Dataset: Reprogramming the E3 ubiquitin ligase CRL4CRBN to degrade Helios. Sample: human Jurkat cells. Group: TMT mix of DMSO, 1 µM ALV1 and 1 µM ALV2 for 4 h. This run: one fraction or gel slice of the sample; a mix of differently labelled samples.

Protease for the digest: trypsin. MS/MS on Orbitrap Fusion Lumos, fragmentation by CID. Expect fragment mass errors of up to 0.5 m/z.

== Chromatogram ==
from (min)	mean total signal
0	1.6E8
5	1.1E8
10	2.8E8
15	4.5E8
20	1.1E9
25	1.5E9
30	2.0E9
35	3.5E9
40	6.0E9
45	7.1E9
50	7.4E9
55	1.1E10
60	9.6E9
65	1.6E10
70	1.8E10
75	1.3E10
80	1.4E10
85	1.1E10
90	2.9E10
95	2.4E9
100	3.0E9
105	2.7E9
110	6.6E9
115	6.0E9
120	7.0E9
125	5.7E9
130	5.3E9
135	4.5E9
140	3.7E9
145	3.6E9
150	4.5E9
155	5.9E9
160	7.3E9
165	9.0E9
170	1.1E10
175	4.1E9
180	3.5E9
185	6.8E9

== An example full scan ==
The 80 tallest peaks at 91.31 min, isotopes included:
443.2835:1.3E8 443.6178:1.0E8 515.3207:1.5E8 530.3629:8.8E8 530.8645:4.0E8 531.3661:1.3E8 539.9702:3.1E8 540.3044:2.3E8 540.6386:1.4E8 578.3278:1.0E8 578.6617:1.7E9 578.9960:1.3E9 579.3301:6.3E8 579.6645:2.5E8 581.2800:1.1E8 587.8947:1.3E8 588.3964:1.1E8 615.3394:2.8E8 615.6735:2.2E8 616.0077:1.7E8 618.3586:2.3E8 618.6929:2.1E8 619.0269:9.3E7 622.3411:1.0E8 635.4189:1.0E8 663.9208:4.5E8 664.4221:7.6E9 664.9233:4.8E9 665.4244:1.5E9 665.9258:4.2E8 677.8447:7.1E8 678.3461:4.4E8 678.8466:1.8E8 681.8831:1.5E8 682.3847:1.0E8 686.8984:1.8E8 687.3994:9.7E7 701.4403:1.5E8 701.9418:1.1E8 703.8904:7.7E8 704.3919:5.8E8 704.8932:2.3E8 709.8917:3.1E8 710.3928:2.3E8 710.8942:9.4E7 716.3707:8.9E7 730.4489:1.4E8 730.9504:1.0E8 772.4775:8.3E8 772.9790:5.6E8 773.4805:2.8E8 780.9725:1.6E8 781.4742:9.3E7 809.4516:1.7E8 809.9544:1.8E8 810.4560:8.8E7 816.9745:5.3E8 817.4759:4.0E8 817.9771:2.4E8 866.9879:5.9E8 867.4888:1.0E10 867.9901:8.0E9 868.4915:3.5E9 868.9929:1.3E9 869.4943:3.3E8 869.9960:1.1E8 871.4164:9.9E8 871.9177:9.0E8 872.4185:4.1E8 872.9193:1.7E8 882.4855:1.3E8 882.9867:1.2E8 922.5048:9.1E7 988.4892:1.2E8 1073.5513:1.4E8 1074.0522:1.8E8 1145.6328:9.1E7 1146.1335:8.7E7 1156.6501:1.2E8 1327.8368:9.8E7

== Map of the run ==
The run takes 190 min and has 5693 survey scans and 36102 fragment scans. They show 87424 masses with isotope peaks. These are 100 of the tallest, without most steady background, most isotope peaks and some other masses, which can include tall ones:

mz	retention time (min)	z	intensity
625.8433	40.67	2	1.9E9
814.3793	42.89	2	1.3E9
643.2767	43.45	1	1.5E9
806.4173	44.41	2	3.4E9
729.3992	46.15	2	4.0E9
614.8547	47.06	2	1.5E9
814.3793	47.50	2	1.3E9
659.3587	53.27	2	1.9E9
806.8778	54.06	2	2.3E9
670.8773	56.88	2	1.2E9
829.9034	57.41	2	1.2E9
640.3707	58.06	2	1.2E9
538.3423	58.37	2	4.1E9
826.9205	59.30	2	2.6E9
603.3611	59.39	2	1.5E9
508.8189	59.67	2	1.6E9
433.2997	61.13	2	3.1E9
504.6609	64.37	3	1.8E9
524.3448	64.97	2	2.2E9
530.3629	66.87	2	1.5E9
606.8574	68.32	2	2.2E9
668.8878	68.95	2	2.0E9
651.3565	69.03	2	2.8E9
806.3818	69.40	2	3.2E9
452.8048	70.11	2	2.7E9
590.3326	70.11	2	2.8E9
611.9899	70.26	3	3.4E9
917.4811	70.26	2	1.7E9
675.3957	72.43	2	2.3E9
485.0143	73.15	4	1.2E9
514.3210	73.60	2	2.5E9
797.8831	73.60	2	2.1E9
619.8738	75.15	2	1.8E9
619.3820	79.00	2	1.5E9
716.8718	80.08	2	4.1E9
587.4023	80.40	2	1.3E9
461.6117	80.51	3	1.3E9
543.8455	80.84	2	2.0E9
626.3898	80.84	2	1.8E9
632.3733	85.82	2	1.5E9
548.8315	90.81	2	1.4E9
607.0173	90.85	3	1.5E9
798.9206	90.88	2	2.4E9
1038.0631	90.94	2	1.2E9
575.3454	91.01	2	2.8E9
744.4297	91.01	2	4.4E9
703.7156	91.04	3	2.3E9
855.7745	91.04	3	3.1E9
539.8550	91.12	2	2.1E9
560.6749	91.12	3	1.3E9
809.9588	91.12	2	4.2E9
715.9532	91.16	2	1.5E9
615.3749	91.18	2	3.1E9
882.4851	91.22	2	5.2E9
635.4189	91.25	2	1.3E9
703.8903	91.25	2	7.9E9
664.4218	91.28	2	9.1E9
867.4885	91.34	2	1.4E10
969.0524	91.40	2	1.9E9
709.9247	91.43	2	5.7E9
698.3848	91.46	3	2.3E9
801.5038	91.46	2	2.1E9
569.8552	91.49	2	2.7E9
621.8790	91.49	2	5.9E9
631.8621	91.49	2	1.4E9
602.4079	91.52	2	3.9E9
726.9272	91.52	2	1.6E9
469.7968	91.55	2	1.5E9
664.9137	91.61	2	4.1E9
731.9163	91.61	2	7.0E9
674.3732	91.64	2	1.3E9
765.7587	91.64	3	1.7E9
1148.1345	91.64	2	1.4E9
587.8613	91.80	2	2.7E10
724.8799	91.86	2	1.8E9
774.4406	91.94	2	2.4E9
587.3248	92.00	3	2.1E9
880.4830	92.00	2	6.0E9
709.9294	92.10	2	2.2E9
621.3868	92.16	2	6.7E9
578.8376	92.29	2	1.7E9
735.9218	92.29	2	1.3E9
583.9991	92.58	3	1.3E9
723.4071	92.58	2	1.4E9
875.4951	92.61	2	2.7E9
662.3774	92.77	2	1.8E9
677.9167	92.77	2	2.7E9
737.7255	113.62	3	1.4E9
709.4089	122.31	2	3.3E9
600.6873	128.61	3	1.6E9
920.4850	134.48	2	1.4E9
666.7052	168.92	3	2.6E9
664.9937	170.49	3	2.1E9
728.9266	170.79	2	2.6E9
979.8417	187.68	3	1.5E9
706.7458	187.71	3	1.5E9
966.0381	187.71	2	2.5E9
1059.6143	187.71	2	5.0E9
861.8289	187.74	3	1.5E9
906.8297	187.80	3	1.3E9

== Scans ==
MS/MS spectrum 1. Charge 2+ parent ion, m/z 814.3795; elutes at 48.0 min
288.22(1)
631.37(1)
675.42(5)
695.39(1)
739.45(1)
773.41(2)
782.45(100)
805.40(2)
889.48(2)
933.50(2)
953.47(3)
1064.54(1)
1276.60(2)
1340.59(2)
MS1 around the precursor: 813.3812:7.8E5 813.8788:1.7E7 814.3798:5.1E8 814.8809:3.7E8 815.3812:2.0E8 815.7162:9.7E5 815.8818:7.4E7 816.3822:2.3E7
Candidate: (tmt)-GSVSDEEMM(ox)ELR
Match confidence: fair, 80%
Other possibilities: (tmt)-GSVSDEEM(ox)MELR [speculative, 10%]
From: Plastin-2 (LCP1, P13796)
Annotated peaks for the first candidate: y2+ = 288.22 | y5+ = 695.39 | y7+ = 953.47 | b5+ = 675.42 | b7+ = 933.50 | b8+ = 1064.54 | b10+ = 1340.59 | parent-H2O++ = 805.40

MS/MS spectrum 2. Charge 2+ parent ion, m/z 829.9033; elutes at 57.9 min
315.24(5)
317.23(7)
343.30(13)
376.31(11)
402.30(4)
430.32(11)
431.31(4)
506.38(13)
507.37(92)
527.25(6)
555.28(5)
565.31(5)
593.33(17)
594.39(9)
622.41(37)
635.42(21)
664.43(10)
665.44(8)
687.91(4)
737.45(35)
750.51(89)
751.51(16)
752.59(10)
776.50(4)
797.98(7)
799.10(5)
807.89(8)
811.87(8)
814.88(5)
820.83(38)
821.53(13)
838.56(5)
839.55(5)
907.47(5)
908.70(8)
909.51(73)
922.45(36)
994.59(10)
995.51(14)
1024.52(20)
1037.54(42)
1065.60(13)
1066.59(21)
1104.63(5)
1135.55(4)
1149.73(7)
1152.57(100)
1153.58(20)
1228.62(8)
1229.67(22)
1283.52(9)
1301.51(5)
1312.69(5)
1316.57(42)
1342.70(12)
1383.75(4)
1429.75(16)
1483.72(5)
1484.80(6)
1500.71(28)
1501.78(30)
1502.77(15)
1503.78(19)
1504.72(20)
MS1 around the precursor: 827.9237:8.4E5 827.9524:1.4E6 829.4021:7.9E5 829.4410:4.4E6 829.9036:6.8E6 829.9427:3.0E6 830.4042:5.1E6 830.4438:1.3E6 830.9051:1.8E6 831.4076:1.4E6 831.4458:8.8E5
Candidate: (tmt)-IYEDGDDDMK(tmt)
Match confidence: firm, 99%
Other possibilities: none close
From: Calcyclin-binding protein (CACYBP, Q9HB71)
Annotated peaks: y1+ = 376.31 | y2+ = 507.37 | y3+ = 622.41 | y4+ = 737.45 | y6+ = 909.51 | y7+ = 1024.52 | y8+ = 1153.58 | y9+ = 1316.57 | b1+ = 343.30 | b2+ = 506.38 | b3+ = 635.42 | b4+ = 750.51 | b6+ = 922.45 | b7+ = 1037.54 | b8+ = 1152.57 | b9+ = 1283.52 | y8-H2O+ = 1135.55 | a1+ = 315.24 | parent-H2O++ = 820.83 | b4+ 13C = 751.51

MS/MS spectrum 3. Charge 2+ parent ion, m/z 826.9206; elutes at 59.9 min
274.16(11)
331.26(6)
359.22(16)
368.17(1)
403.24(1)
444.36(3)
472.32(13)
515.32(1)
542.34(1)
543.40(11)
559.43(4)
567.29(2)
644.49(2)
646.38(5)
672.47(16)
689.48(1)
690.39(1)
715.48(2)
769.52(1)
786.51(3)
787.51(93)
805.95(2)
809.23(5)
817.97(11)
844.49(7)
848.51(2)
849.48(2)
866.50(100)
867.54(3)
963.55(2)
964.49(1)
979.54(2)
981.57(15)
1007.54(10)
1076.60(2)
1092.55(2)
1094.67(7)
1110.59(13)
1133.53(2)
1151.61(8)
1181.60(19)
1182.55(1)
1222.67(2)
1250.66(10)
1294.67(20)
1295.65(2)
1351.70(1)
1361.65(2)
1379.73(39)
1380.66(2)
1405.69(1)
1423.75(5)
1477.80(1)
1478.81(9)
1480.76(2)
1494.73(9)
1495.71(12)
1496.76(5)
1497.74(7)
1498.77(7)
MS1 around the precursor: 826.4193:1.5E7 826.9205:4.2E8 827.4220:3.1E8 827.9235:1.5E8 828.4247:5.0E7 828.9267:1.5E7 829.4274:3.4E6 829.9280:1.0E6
Candidate: (tmt)-ELAEDGYSGVEVR
Match confidence: firm, 99%
Other possibilities: none close
From: Small ribosomal subunit protein uS3 (RPS3, P23396)
Annotated peaks: y2+ = 274.16 | y3+ = 403.24 | y5+ = 559.43 | y6+ = 646.38 | y8+ = 866.50 | y9+ = 981.57 | y10+ = 1110.59 | y11+ = 1181.60 | y12+ = 1294.67 | b1+ = 359.22 | b2+ = 472.32 | b3+ = 543.40 | b4+ = 672.47 | b5+ = 787.51 | b6+ = 844.49 | b7+ = 1007.54 | b8+ = 1094.67 | b9+ = 1151.61 | b10+ = 1250.66 | b11+ = 1379.73 | b12+ = 1478.81 | y8-H2O+ = 848.51 | y9-H2O+ = 963.55 | b8-H2O+ = 1076.60 | a1+ = 331.26 | a2+ = 444.36 | a4+ = 644.49 | a7+ = 979.54 | parent-H2O++ = 817.97 | y8+ 13C = 867.54 | y11+ 13C = 1182.55 | y12+ 13C = 1295.65 | b11+ 13C = 1380.66

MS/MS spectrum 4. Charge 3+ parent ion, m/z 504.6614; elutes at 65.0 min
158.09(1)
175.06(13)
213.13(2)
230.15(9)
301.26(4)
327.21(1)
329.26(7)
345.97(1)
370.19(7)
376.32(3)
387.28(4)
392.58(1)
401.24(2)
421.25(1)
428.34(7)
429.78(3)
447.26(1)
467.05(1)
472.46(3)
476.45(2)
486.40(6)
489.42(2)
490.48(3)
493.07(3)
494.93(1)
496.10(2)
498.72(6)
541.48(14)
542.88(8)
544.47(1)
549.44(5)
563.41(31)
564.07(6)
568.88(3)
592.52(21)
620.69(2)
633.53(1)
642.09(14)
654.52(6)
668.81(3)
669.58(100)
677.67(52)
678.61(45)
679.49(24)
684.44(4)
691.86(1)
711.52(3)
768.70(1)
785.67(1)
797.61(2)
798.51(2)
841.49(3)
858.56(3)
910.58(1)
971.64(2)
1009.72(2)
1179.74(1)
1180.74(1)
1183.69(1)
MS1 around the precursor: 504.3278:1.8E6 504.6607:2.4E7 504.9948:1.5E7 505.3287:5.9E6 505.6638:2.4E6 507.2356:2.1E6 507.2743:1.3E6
Candidate: (tmt)-VVLIGGK(tmt)PDR
Match confidence: firm, 99%
Other possibilities: none close
From: Heterogeneous nuclear ribonucleoprotein K (HNRNPK, P61978)
Annotated peaks: y1+ = 175.06 | y3+ = 387.28 | y6+ = 858.56 | y6++ = 429.78 | y7+ = 971.64 | y7++ = 486.40 | y8++ = 542.88 | y9++ = 592.52 | b1+ = 329.26 | b2+ = 428.34 | b3+ = 541.48 | b4+ = 654.52 | b5+ = 711.52 | b7++ = 563.41 | b9++ = 669.58 | y3-NH3+ = 370.19 | y6-NH3+ = 841.49 | a1+ = 301.26 | parent-H2O+++ = 498.72

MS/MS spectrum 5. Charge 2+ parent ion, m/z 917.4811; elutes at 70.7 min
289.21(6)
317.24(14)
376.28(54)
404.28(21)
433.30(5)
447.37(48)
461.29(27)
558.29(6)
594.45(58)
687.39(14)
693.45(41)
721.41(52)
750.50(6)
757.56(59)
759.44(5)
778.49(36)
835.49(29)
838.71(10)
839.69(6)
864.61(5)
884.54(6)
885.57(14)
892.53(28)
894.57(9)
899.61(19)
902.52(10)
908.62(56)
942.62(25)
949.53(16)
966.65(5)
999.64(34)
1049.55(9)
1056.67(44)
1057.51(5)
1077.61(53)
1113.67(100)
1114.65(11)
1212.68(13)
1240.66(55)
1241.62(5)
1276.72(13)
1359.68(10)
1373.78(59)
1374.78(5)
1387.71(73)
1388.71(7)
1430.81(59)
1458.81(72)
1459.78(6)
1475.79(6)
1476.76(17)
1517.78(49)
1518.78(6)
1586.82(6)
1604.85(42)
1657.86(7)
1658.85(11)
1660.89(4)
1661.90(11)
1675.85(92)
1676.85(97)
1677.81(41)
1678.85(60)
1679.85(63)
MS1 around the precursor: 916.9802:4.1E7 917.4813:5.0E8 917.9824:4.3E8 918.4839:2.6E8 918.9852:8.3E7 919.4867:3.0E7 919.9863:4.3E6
Candidate: (tmt)-SSGPYGGGGQYFAK(tmt)
Match confidence: firm, 99%
Other possibilities: none close
From: Heterogeneous nuclear ribonucleoprotein A1 (HNRNPA1, P09651) (or a close relative)
Annotated peaks: y2+ = 447.37 | y3+ = 594.45 | y4+ = 757.56 | y5+ = 885.57 | y6+ = 942.62 | y7+ = 999.64 | y8+ = 1056.67 | y9+ = 1113.67 | y10+ = 1276.72 | y11+ = 1373.78 | y11++ = 687.39 | y12+ = 1430.81 | y13+ = 1517.78 | y13++ = 759.44 | b1+ = 317.24 | b2+ = 404.28 | b3+ = 461.29 | b4+ = 558.29 | b5+ = 721.41 | b6+ = 778.49 | b7+ = 835.49 | b8+ = 892.53 | b9+ = 949.53 | b10+ = 1077.61 | b11+ = 1240.66 | b12+ = 1387.71 | b13+ = 1458.81 | a1+ = 289.21 | a3+ = 433.30 | a5+ = 693.45 | a6+ = 750.50 | a8+ = 864.61 | a10+ = 1049.55 | a11+ = 1212.68 | a12+ = 1359.68 | a2+ or y1+ = 376.28 | parent-H2O++ = 908.62 | y8+ 13C = 1057.51 | y9+ 13C = 1114.65 | b11+ 13C = 1241.62 | y11+ 13C = 1374.78 | b12+ 13C = 1388.71 | b13+ 13C = 1459.78 | y13+ 13C = 1518.78

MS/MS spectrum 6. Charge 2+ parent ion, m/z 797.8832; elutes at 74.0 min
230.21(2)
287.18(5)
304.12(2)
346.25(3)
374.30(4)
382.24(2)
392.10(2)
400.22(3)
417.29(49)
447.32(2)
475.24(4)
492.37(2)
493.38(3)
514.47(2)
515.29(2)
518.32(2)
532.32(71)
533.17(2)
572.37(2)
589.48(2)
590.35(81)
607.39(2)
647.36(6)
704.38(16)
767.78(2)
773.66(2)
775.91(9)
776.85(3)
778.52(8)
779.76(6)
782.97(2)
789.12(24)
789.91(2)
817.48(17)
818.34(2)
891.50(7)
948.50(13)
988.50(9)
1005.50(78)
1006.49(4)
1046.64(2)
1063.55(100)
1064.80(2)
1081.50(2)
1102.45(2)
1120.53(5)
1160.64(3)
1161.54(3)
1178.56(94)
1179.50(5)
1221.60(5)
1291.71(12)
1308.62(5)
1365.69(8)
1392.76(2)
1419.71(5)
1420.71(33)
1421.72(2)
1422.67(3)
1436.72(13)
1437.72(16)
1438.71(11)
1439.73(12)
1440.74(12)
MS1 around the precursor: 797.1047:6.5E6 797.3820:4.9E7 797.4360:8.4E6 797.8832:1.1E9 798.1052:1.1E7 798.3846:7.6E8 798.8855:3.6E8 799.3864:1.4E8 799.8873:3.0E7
Candidate: (tmt)-GSTDNLMDDIER
Match confidence: firm, 99%
Other possibilities: none close
From: T-complex protein 1 subunit theta (CCT8, P50990)
Annotated peaks: y2+ = 304.12 | y3+ = 417.29 | y4+ = 532.32 | y5+ = 647.36 | y6+ = 778.52 | y7+ = 891.50 | y8+ = 1005.50 | y9+ = 1120.53 | y10+ = 1221.60 | y11+ = 1308.62 | b2+ = 374.30 | b3+ = 475.24 | b4+ = 590.35 | b5+ = 704.38 | b6+ = 817.48 | b7+ = 948.50 | b8+ = 1063.55 | b9+ = 1178.56 | b10+ = 1291.71 | b11+ = 1420.71 | y3-NH3+ = 400.22 | y4-NH3+ = 515.29 | y8-NH3+ = 988.50 | y9-H2O+ = 1102.45 | b4-H2O+ = 572.37 | b8-NH3+ = 1046.64 | b9-H2O+ = 1160.64 | a2+ = 346.25 | a3+ = 447.32 | parent-H2O++ = 789.12 | y4+ 13C = 533.17 | b6+ 13C = 818.34 | y8+ 13C = 1006.49 | b9+ 13C = 1179.50 | b11+ 13C = 1421.72

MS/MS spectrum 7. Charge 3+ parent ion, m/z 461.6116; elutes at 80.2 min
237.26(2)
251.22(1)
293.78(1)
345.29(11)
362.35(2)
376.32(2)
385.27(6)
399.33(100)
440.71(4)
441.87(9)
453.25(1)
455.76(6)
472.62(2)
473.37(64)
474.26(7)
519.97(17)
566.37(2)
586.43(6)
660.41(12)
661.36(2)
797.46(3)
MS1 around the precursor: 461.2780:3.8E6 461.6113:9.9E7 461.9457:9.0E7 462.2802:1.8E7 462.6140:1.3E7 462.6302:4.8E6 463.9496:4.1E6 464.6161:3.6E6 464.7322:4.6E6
Candidate: (tmt)-DPFAHLPK(tmt)
Match confidence: firm, 99%
Other possibilities: none close
From: Elongation factor 1-gamma (EEF1G, P26641)
Annotated peaks: y1+ = 376.32 | y2+ = 473.37 | y3+ = 586.43 | y7++ = 519.97 | b1+ = 345.29 | b4+ = 660.41 | b5+ = 797.46 | b5++ = 399.33 | y2+ 13C = 474.26 | b4+ 13C = 661.36

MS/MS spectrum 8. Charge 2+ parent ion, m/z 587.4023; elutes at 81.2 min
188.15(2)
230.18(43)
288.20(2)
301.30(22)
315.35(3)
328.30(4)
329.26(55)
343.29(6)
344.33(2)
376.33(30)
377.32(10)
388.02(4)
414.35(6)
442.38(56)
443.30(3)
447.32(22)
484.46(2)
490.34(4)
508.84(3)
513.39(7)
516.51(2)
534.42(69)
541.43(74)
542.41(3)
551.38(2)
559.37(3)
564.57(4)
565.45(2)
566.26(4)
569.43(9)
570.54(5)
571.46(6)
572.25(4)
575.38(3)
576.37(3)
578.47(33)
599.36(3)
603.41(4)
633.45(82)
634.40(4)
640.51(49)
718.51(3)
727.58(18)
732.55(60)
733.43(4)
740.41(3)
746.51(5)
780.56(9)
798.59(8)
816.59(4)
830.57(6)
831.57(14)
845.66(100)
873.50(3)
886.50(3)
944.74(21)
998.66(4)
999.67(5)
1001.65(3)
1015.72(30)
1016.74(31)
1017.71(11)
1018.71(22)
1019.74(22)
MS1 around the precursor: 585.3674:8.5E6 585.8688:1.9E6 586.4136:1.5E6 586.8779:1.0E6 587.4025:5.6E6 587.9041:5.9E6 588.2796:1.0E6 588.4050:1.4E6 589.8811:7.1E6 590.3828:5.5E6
Candidate: (tmt)-VLVVSAK(tmt)
Match confidence: firm, 99%
Other possibilities: none close
From: BolA-like protein 2 (BOLA2, Q9H3K6)
Annotated peaks: y1+ = 376.33 | y2+ = 447.32 | y3+ = 534.42 | y4+ = 633.45 | y5+ = 732.55 | y6+ = 845.66 | b1+ = 329.26 | b2+ = 442.38 | b3+ = 541.43 | b4+ = 640.51 | b5+ = 727.58 | b6+ = 798.59 | b6-H2O+ = 780.56 | a1+ = 301.30 | a2+ = 414.35 | a3+ = 513.39 | parent-H2O++ = 578.47 | y1+ 13C = 377.32 | b2+ 13C = 443.30 | b3+ 13C = 542.41 | y4+ 13C = 634.40 | y5+ 13C = 733.43

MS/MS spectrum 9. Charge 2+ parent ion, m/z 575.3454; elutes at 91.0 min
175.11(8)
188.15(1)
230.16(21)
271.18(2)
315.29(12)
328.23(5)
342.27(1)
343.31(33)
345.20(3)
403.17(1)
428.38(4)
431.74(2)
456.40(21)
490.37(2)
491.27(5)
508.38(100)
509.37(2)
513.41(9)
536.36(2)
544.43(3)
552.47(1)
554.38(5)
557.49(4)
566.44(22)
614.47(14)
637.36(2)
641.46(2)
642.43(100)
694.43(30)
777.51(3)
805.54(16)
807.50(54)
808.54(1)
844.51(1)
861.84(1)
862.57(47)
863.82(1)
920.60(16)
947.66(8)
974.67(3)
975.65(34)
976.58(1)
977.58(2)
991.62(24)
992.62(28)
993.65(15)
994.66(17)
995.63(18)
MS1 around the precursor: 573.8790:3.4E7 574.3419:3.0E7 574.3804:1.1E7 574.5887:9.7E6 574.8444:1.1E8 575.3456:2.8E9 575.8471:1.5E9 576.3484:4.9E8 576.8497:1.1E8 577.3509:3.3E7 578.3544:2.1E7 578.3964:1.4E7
Candidate: (tmt)-LIGEYGLR
Match confidence: firm, 99%
Other possibilities: none close
From: Small ribosomal subunit protein uS4 (RPS9, P46781)
Annotated peaks: y1+ = 175.11 | y3+ = 345.20 | y4+ = 508.38 | y5+ = 637.36 | y6+ = 694.43 | y7+ = 807.50 | b1+ = 343.31 | b2+ = 456.40 | b3+ = 513.41 | b4+ = 642.43 | b5+ = 805.54 | b6+ = 862.57 | b7+ = 975.65 | y2-NH3+ = 271.18 | y3-NH3+ = 328.23 | y4-NH3+ = 491.27 | b6-H2O+ = 844.51 | a1+ = 315.29 | a2+ = 428.38 | a4+ = 614.47 | a5+ = 777.51 | a7+ = 947.66 | parent-H2O++ = 566.44 | y4+ 13C = 509.37 | y7+ 13C = 808.54 | b7+ 13C = 976.58

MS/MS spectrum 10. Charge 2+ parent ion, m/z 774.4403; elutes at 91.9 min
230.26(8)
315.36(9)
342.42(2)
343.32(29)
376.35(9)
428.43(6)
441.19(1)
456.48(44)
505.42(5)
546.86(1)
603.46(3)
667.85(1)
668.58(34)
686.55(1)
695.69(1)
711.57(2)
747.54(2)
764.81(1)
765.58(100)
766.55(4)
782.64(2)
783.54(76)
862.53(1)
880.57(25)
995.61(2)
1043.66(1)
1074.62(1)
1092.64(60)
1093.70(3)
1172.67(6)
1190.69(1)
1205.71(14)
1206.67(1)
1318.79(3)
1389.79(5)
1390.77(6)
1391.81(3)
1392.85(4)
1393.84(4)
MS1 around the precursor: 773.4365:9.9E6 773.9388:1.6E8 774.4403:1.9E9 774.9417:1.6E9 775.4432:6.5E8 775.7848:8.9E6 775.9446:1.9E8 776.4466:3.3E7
Candidate: (tmt)-LLPDDPYEK(tmt)
Match confidence: firm, 99%
Other possibilities: none close
From: Glutathione S-transferase omega-1 (GSTO1, P78417)
Annotated peaks: y1+ = 376.35 | y2+ = 505.42 | y6+ = 995.61 | y7+ = 1092.64 | y8+ = 1205.71 | y8++ = 603.46 | b1+ = 343.32 | b2+ = 456.48 | b5+ = 783.54 | b7+ = 1043.66 | b8+ = 1172.67 | y4-H2O+ = 747.54 | y7-H2O+ = 1074.62 | a1+ = 315.36 | a2+ = 428.43 | b4+ or y3+ = 668.58 | y5+ or b6+ = 880.57 | y7+ 13C = 1093.70 | y8+ 13C = 1206.67

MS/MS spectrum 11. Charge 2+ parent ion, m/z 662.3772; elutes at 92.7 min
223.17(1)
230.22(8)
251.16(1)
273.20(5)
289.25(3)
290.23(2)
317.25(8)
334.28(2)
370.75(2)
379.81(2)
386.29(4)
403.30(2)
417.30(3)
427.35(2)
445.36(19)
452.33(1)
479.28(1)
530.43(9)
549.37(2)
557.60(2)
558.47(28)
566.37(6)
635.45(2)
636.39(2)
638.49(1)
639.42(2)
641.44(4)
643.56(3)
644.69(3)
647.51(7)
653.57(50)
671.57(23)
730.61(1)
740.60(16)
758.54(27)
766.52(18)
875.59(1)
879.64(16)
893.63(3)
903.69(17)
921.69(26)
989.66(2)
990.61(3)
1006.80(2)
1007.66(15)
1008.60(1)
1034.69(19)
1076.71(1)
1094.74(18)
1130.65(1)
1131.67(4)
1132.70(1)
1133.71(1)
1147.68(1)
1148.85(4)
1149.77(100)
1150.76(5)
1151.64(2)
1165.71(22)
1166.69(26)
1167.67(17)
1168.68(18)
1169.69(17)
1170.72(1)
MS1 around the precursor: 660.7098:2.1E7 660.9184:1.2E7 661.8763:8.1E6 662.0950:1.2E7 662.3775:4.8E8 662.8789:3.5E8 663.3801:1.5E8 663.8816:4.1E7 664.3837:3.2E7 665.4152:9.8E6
Candidate: (tmt)-SQLLSYIDR
Match confidence: firm, 99%
Other possibilities: none close
From: DNA replication licensing factor MCM7 (MCM7, P33993)
Annotated peaks: y3+ = 403.30 | y4+ = 566.37 | y6+ = 766.52 | y7+ = 879.64 | y8+ = 1007.66 | b1+ = 317.25 | b2+ = 445.36 | b3+ = 558.47 | b4+ = 671.57 | b5+ = 758.54 | b6+ = 921.69 | b7+ = 1034.69 | b8+ = 1149.77 | y2-NH3+ = 273.20 | y3-NH3+ = 386.29 | y4-NH3+ = 549.37 | y5-H2O+ = 635.45 | y5-NH3+ = 636.39 | y8-NH3+ = 990.61 | b2-H2O+ = 427.35 | b5-H2O+ = 740.60 | b6-H2O+ = 903.69 | b8-H2O+ = 1131.67 | a1+ = 289.25 | a2+ = 417.30 | a3+ = 530.43 | a4+ = 643.56 | a6+ = 893.63 | y8+ 13C = 1008.60 | b8+ 13C = 1150.76

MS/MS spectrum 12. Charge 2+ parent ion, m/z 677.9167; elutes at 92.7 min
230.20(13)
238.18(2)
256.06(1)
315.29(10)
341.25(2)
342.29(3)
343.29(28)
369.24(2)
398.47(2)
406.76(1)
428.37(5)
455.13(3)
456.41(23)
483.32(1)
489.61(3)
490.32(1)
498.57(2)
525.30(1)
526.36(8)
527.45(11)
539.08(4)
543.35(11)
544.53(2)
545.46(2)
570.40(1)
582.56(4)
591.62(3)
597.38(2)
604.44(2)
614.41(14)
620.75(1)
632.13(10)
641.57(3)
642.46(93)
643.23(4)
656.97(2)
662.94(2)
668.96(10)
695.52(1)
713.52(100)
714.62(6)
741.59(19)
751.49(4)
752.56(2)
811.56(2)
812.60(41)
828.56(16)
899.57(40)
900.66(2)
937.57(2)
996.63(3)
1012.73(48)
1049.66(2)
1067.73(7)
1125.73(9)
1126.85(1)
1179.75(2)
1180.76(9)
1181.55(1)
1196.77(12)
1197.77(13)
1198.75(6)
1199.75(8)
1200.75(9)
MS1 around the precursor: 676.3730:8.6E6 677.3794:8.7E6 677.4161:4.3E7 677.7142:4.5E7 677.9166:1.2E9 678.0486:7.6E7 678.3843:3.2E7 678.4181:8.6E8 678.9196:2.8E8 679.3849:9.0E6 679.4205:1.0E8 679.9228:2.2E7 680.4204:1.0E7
Candidate: (tmt)-LIADVAPSAIR
Match confidence: firm, 99%
Other possibilities: none close
From: Flap endonuclease 1 (FEN1, P39748)
Annotated peaks: y5+ = 543.35 | y6+ = 614.41 | y7+ = 713.52 | y8+ = 828.56 | y9+ = 899.57 | y10+ = 1012.73 | b1+ = 343.29 | b2+ = 456.41 | b3+ = 527.45 | b4+ = 642.46 | b5+ = 741.59 | b6+ = 812.60 | b8+ = 996.63 | b9+ = 1067.73 | b10+ = 1180.76 | y3-NH3+ = 342.29 | y5-NH3+ = 526.36 | y8-NH3+ = 811.56 | b9-H2O+ = 1049.66 | a1+ = 315.29 | parent-H2O++ = 668.96 | y5+ 13C = 544.53 | y7+ 13C = 714.62 | y9+ 13C = 900.66

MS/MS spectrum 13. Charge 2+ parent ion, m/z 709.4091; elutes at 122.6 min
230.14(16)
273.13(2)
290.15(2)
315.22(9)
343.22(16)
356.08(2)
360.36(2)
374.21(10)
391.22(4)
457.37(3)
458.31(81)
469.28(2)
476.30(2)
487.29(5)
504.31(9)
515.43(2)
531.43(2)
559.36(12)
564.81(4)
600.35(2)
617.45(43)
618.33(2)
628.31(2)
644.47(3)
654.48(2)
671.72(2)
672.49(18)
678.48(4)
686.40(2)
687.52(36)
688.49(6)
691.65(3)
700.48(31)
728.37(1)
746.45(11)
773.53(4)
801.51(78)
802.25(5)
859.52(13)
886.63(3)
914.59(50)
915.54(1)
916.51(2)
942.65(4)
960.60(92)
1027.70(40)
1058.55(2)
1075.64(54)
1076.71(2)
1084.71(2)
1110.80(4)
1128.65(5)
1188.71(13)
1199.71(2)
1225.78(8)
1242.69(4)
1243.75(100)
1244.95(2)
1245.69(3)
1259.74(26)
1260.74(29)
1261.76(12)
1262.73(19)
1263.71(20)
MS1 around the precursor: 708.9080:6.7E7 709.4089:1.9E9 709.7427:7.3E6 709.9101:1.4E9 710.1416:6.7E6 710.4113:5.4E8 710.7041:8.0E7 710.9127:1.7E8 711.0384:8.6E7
Candidate: (tmt)-IDTIEIITDR
Match confidence: firm, 99%
Other possibilities: none close
From: Heterogeneous nuclear ribonucleoproteins A2/B1 (HNRNPA2B1, P22626)
Annotated peaks: y2+ = 290.15 | y3+ = 391.22 | y4+ = 504.31 | y5+ = 617.45 | y6+ = 746.45 | y7+ = 859.52 | y8+ = 960.60 | y9+ = 1075.64 | b1+ = 343.22 | b2+ = 458.31 | b3+ = 559.36 | b4+ = 672.49 | b5+ = 801.51 | b6+ = 914.59 | b7+ = 1027.70 | b8+ = 1128.65 | b9+ = 1243.75 | y2-NH3+ = 273.13 | y4-NH3+ = 487.29 | y5-NH3+ = 600.35 | y8-H2O+ = 942.65 | y9-NH3+ = 1058.55 | b4-H2O+ = 654.48 | b8-H2O+ = 1110.80 | b9-H2O+ = 1225.78 | a1+ = 315.22 | a3+ = 531.43 | a4+ = 644.47 | a5+ = 773.53 | a6+ = 886.63 | parent-H2O++ = 700.48 | y5+ 13C = 618.33 | b6+ 13C = 915.54 | y9+ 13C = 1076.71 | b9+ 13C = 1244.95

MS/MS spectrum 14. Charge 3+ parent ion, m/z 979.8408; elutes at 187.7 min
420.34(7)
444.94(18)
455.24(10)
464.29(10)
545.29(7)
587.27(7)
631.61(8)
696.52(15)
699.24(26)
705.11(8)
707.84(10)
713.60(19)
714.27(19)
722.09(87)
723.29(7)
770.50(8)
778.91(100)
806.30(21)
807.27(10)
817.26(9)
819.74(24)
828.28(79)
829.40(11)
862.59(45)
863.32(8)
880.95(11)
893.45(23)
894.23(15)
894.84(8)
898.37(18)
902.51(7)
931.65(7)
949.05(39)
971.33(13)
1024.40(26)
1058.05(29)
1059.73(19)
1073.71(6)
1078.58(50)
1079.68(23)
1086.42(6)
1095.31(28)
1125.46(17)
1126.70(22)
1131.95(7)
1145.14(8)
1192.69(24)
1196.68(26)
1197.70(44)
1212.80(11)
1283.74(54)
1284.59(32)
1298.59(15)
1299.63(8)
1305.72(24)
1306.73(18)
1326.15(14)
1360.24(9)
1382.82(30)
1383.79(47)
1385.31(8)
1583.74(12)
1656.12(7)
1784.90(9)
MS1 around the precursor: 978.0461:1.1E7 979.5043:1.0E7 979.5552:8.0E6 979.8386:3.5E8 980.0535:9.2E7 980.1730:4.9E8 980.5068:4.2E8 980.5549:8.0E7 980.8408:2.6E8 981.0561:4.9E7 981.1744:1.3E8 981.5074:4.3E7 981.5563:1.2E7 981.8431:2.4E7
Candidate: (tmt)-LTTPTYGDLNHLVSATMSGVTTC(cam)LR
Match confidence: firm, 99%
Other possibilities: none close
From: Tubulin beta chain (TUBB, P07437) (or a close relative)
Annotated peaks: y7+ = 806.30 | y8+ = 893.45 | y9+ = 1024.40 | y10+ = 1125.46 | y11+ = 1196.68 | y12+ = 1283.74 | y15++ = 817.26 | y24++ = 1298.59 | b3+ = 545.29 | b8+ = 1078.58 | b10+ = 1305.72 | b11++ = 722.09 | b12++ = 778.91 | b13++ = 828.28 | b19++ = 1095.31 | b23++ = 1326.15 | b14-H2O++ = 862.59 | y7+ 13C = 807.27 | b8+ 13C = 1079.68 | y12+ 13C = 1284.59 | b10+ 13C = 1306.73

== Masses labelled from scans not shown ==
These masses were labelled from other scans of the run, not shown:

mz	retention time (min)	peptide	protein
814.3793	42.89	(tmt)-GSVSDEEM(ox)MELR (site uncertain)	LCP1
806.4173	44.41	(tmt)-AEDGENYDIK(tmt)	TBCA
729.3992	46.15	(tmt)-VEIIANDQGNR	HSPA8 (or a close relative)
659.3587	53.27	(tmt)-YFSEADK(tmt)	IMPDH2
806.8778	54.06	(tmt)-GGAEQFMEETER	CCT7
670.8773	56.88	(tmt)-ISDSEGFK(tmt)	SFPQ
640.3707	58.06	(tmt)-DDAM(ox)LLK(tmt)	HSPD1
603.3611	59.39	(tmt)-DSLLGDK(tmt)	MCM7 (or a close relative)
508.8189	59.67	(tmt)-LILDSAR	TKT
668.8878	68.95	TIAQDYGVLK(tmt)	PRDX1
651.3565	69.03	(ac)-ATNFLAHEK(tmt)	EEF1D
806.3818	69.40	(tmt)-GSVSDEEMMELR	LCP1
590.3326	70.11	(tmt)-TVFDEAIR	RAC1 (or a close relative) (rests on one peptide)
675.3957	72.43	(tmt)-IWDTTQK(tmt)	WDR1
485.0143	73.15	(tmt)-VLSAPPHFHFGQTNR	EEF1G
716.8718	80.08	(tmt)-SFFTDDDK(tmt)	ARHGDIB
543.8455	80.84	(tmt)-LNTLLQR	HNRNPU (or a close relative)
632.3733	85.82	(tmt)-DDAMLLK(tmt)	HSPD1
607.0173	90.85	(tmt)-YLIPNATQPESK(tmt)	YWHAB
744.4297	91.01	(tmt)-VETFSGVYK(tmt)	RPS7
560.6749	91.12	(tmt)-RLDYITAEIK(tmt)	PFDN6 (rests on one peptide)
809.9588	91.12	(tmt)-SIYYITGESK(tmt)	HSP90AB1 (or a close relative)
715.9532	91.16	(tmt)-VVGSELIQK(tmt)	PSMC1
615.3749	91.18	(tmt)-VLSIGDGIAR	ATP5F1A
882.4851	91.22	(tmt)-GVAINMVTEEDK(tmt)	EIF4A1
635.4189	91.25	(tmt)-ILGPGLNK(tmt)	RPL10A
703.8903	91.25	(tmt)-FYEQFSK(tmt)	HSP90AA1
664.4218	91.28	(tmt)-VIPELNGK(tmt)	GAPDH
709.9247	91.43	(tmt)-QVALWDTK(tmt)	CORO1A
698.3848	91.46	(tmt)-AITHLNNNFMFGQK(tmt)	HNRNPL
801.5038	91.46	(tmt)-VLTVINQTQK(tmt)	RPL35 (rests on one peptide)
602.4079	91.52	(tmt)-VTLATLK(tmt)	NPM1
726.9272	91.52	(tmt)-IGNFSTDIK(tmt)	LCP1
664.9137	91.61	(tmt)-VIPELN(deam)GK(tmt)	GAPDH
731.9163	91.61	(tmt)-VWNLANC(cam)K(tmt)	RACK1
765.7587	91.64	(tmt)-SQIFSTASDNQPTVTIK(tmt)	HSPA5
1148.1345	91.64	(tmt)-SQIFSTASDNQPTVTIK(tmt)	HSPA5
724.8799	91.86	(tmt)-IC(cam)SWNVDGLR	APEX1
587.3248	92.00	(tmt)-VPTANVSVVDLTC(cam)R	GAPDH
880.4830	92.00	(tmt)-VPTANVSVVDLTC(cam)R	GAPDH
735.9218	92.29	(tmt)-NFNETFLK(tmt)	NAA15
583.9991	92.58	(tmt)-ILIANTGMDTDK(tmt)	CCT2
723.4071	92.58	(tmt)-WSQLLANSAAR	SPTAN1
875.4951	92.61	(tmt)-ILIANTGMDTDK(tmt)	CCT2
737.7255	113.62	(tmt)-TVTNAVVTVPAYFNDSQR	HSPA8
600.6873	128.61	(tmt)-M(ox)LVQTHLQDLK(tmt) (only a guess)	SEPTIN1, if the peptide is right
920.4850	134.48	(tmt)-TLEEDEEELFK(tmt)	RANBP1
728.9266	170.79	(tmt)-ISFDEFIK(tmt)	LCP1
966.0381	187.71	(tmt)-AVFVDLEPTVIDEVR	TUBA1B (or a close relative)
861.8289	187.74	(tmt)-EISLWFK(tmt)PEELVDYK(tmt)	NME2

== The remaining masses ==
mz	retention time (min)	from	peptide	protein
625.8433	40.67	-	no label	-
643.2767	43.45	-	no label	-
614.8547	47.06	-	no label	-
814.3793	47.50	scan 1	(tmt)-GSVSDEEMM(ox)ELR (site uncertain)	LCP1
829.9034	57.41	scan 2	(tmt)-IYEDGDDDMK(tmt)	CACYBP
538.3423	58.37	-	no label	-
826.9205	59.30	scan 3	(tmt)-ELAEDGYSGVEVR	RPS3
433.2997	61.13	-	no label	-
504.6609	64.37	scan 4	(tmt)-VVLIGGK(tmt)PDR	HNRNPK
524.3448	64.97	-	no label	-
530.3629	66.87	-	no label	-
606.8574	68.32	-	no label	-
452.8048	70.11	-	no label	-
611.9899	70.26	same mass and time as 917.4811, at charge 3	(tmt)-SSGPYGGGGQYFAK(tmt)	HNRNPA1 (or a close relative)
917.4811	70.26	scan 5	(tmt)-SSGPYGGGGQYFAK(tmt)	HNRNPA1 (or a close relative)
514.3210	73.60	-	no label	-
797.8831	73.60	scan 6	(tmt)-GSTDNLMDDIER	CCT8
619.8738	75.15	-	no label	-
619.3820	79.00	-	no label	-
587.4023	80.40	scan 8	(tmt)-VLVVSAK(tmt)	BOLA2
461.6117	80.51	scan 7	(tmt)-DPFAHLPK(tmt)	EEF1G
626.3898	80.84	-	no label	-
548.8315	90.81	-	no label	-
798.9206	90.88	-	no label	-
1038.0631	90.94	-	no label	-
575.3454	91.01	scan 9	(tmt)-LIGEYGLR	RPS9
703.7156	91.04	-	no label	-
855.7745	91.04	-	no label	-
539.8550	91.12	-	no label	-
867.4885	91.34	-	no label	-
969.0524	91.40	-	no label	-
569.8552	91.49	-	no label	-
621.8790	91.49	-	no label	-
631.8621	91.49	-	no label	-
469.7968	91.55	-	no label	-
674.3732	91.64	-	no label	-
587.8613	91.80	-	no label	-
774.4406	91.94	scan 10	(tmt)-LLPDDPYEK(tmt)	GSTO1
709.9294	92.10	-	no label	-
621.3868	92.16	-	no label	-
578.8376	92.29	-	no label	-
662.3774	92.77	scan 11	(tmt)-SQLLSYIDR	MCM7
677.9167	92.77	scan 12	(tmt)-LIADVAPSAIR	FEN1
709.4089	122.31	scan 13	(tmt)-IDTIEIITDR	HNRNPA2B1
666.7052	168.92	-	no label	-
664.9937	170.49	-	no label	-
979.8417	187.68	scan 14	(tmt)-LTTPTYGDLNHLVSATMSGVTTC(cam)LR	TUBB (or a close relative)
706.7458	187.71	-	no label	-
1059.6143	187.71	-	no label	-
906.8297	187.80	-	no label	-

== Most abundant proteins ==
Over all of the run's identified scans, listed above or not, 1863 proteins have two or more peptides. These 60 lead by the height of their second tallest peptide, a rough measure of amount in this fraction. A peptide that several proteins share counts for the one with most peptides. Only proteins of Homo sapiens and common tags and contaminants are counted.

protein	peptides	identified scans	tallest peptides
Glyceraldehyde-3-phosphate dehydrogenase (GAPDH, P04406)	18	84	9.1E9 6.0E9 1.1E9
Small ribosomal subunit protein RACK1 (RACK1, P63244)	12	15	7.0E9 4.7E9 1.0E7
Heat shock cognate 71 kDa protein (HSPA8, P11142)	28	84	4.0E9 2.7E9 1.4E9
Plastin-2 (LCP1, P13796)	13	85	3.2E9 2.6E9 1.6E9
Heat shock protein HSP 90-beta (HSP90AB1, P08238)	31	61	4.2E9 2.6E9 9.7E8
T-complex protein 1 subunit eta (CCT7, Q99832)	11	30	3.1E9 2.3E9 6.3E8
DNA replication licensing factor MCM7 (MCM7, P33993)	7	9	1.8E9 1.5E9 1.5E8
Elongation factor 1-gamma (EEF1G, P26641)	8	17	1.3E9 1.2E9 3.7E8
Tubulin alpha-1B chain (TUBA1B, P68363) (or a close relative)	14	29	2.5E9 1.0E9 5.0E8
Transketolase (TKT, P29401)	6	16	1.6E9 9.8E8 3.1E7
T-complex protein 1 subunit epsilon (CCT5, P48643)	11	62	1.1E9 9.7E8 8.1E8
Pyruvate kinase PKM (PKM, P14618)	13	20	1.0E10 9.6E8 1.1E8
Ubiquitin-like modifier-activating enzyme 1 (UBA1, P22314)	13	31	1.5E9 9.3E8 5.6E8
Clathrin heavy chain 1 (CLTC, Q00610)	10	14	1.6E9 9.2E8 7.8E8
Heterogeneous nuclear ribonucleoprotein A1 (HNRNPA1, P09651) (or a close relative)	13	18	1.7E9 8.9E8 2.4E8
Large ribosomal subunit protein uL22 (RPL17, P18621)	3	23	8.1E8 7.5E8 8.7E5
Large ribosomal subunit protein eL20 (RPL18A, Q02543)	2	7	9.9E8 7.4E8
Spectrin alpha chain, non-erythrocytic 1 (SPTAN1, Q13813)	25	46	1.4E9 7.2E8 5.7E8
Adenosine deaminase (ADA, P00813)	10	37	7.5E8 7.2E8 2.9E8
Myosin-9 (MYH9, P35579)	25	81	9.8E8 6.6E8 5.4E8
Splicing factor 3B subunit 2 (SF3B2, Q13435)	3	4	7.2E8 6.0E8 2.0E7
Heterogeneous nuclear ribonucleoprotein A3 (HNRNPA3, P51991)	4	13	1.1E9 5.9E8 1.6E6
Heat shock protein HSP 90-alpha (HSP90AA1, P07900)	12	34	7.9E9 5.8E8 3.8E8
Spectrin beta chain, non-erythrocytic 1 (SPTBN1, Q01082)	19	34	8.4E8 5.6E8 4.6E8
Non-selective voltage-gated ion channel VDAC1 (VDAC1, P21796)	7	29	6.5E8 5.6E8 2.4E8
Alpha-enolase (ENO1, P06733)	14	38	7.8E8 5.5E8 1.6E8
Inosine-5'-monophosphate dehydrogenase 2 (IMPDH2, P12268)	6	11	1.9E9 5.5E8 5.4E7
Large ribosomal subunit protein uL10 (RPLP0, P05388)	8	12	6.4E8 5.3E8 4.1E8
Ras GTPase-activating-like protein IQGAP1 (IQGAP1, P46940)	9	15	6.7E8 4.7E8 1.9E8
Coronin-1A (CORO1A, P31146)	10	13	5.7E9 4.3E8 4.0E8
Bifunctional purine biosynthesis protein ATIC (ATIC, P31939)	6	18	4.5E8 4.2E8 1.6E8
WD repeat-containing protein 1 (WDR1, O75083)	8	15	2.3E9 4.2E8 8.6E7
Transaldolase (TALDO1, P37837)	4	4	9.2E8 4.2E8 4.2E7
T-complex protein 1 subunit gamma (CCT3, P49368)	12	14	8.7E8 4.1E8 9.3E7
DNA-dependent protein kinase catalytic subunit (PRKDC, P78527)	13	18	5.3E8 4.0E8 3.7E8
6-phosphogluconate dehydrogenase, decarboxylating (PGD, P52209)	8	9	9.4E8 4.0E8 8.1E7
Heterogeneous nuclear ribonucleoprotein U (HNRNPU, Q00839)	13	22	2.0E9 3.9E8 2.2E8
C-1-tetrahydrofolate synthase, cytoplasmic (MTHFD1, P11586)	6	11	6.7E8 3.9E8 1.5E7
Nucleolar RNA helicase 2 (DDX21, Q9NR30)	6	10	4.9E8 3.9E8 1.5E8
Talin-1 (TLN1, Q9Y490)	15	22	5.6E8 3.6E8 1.8E8
DNA repair nuclease/redox regulator APEX1 (APEX1, P27695)	7	13	1.8E9 3.6E8 3.0E8
Unconventional myosin-Ig (MYO1G, B0I1T2)	7	11	4.7E8 3.5E8 1.7E8
Small ribosomal subunit protein uS4 (RPS9, P46781)	4	6	2.8E9 3.5E8 3.6E7
Drebrin (DBN1, Q16643)	10	29	4.7E8 3.3E8 1.6E8
Cytoplasmic dynein 1 heavy chain 1 (DYNC1H1, Q14204)	20	25	4.3E8 3.3E8 1.7E8
Matrin-3 (MATR3, P43243)	7	8	5.3E8 3.3E8 2.5E8
Hypoxia up-regulated protein 1 (HYOU1, Q9Y4L1)	10	12	3.4E8 3.2E8 1.9E8
Bifunctional phosphoribosylaminoimidazole carboxylase/phosphoribosylaminoimidazole succinocarboxamide synthetase (PAICS, P22234)	7	9	4.8E8 3.2E8 2.1E8
RuvB-like 1 (RUVBL1, Q9Y265)	6	18	4.1E8 3.1E8 9.7E7
COP9 signalosome complex subunit 2 (COPS2, P61201)	3	7	3.4E8 3.1E8 1.5E7
RNA-binding protein FXR1 (FXR1, P51114)	7	10	3.8E8 3.0E8 2.3E8
DNA damage-binding protein 1 (DDB1, Q16531)	7	8	3.0E8 3.0E8 8.0E6
Heterogeneous nuclear ribonucleoprotein K (HNRNPK, P61978)	10	18	1.8E9 2.9E8 1.6E7
Actin, cytoplasmic 1 (ACTB, P60709)	25	55	4.7E8 2.8E8 1.3E8
Eukaryotic initiation factor 4A-I (EIF4A1, P60842)	5	28	5.2E9 2.8E8 1.6E7
T-complex protein 1 subunit beta (CCT2, P78371)	14	23	2.7E9 2.8E8 1.9E8
Ataxin-10 (ATXN10, Q9UBB4)	6	8	3.8E8 2.8E8 1.7E8
Septin-1 (SEPTIN1, Q8WYJ6)	5	6	1.6E9 2.8E8 5.8E6
Phosphoglucomutase-1 (PGM1, P36871)	3	5	2.9E8 2.8E8 2.7E8
Replication factor C subunit 3 (RFC3, P40938)	2	4	3.3E8 2.8E8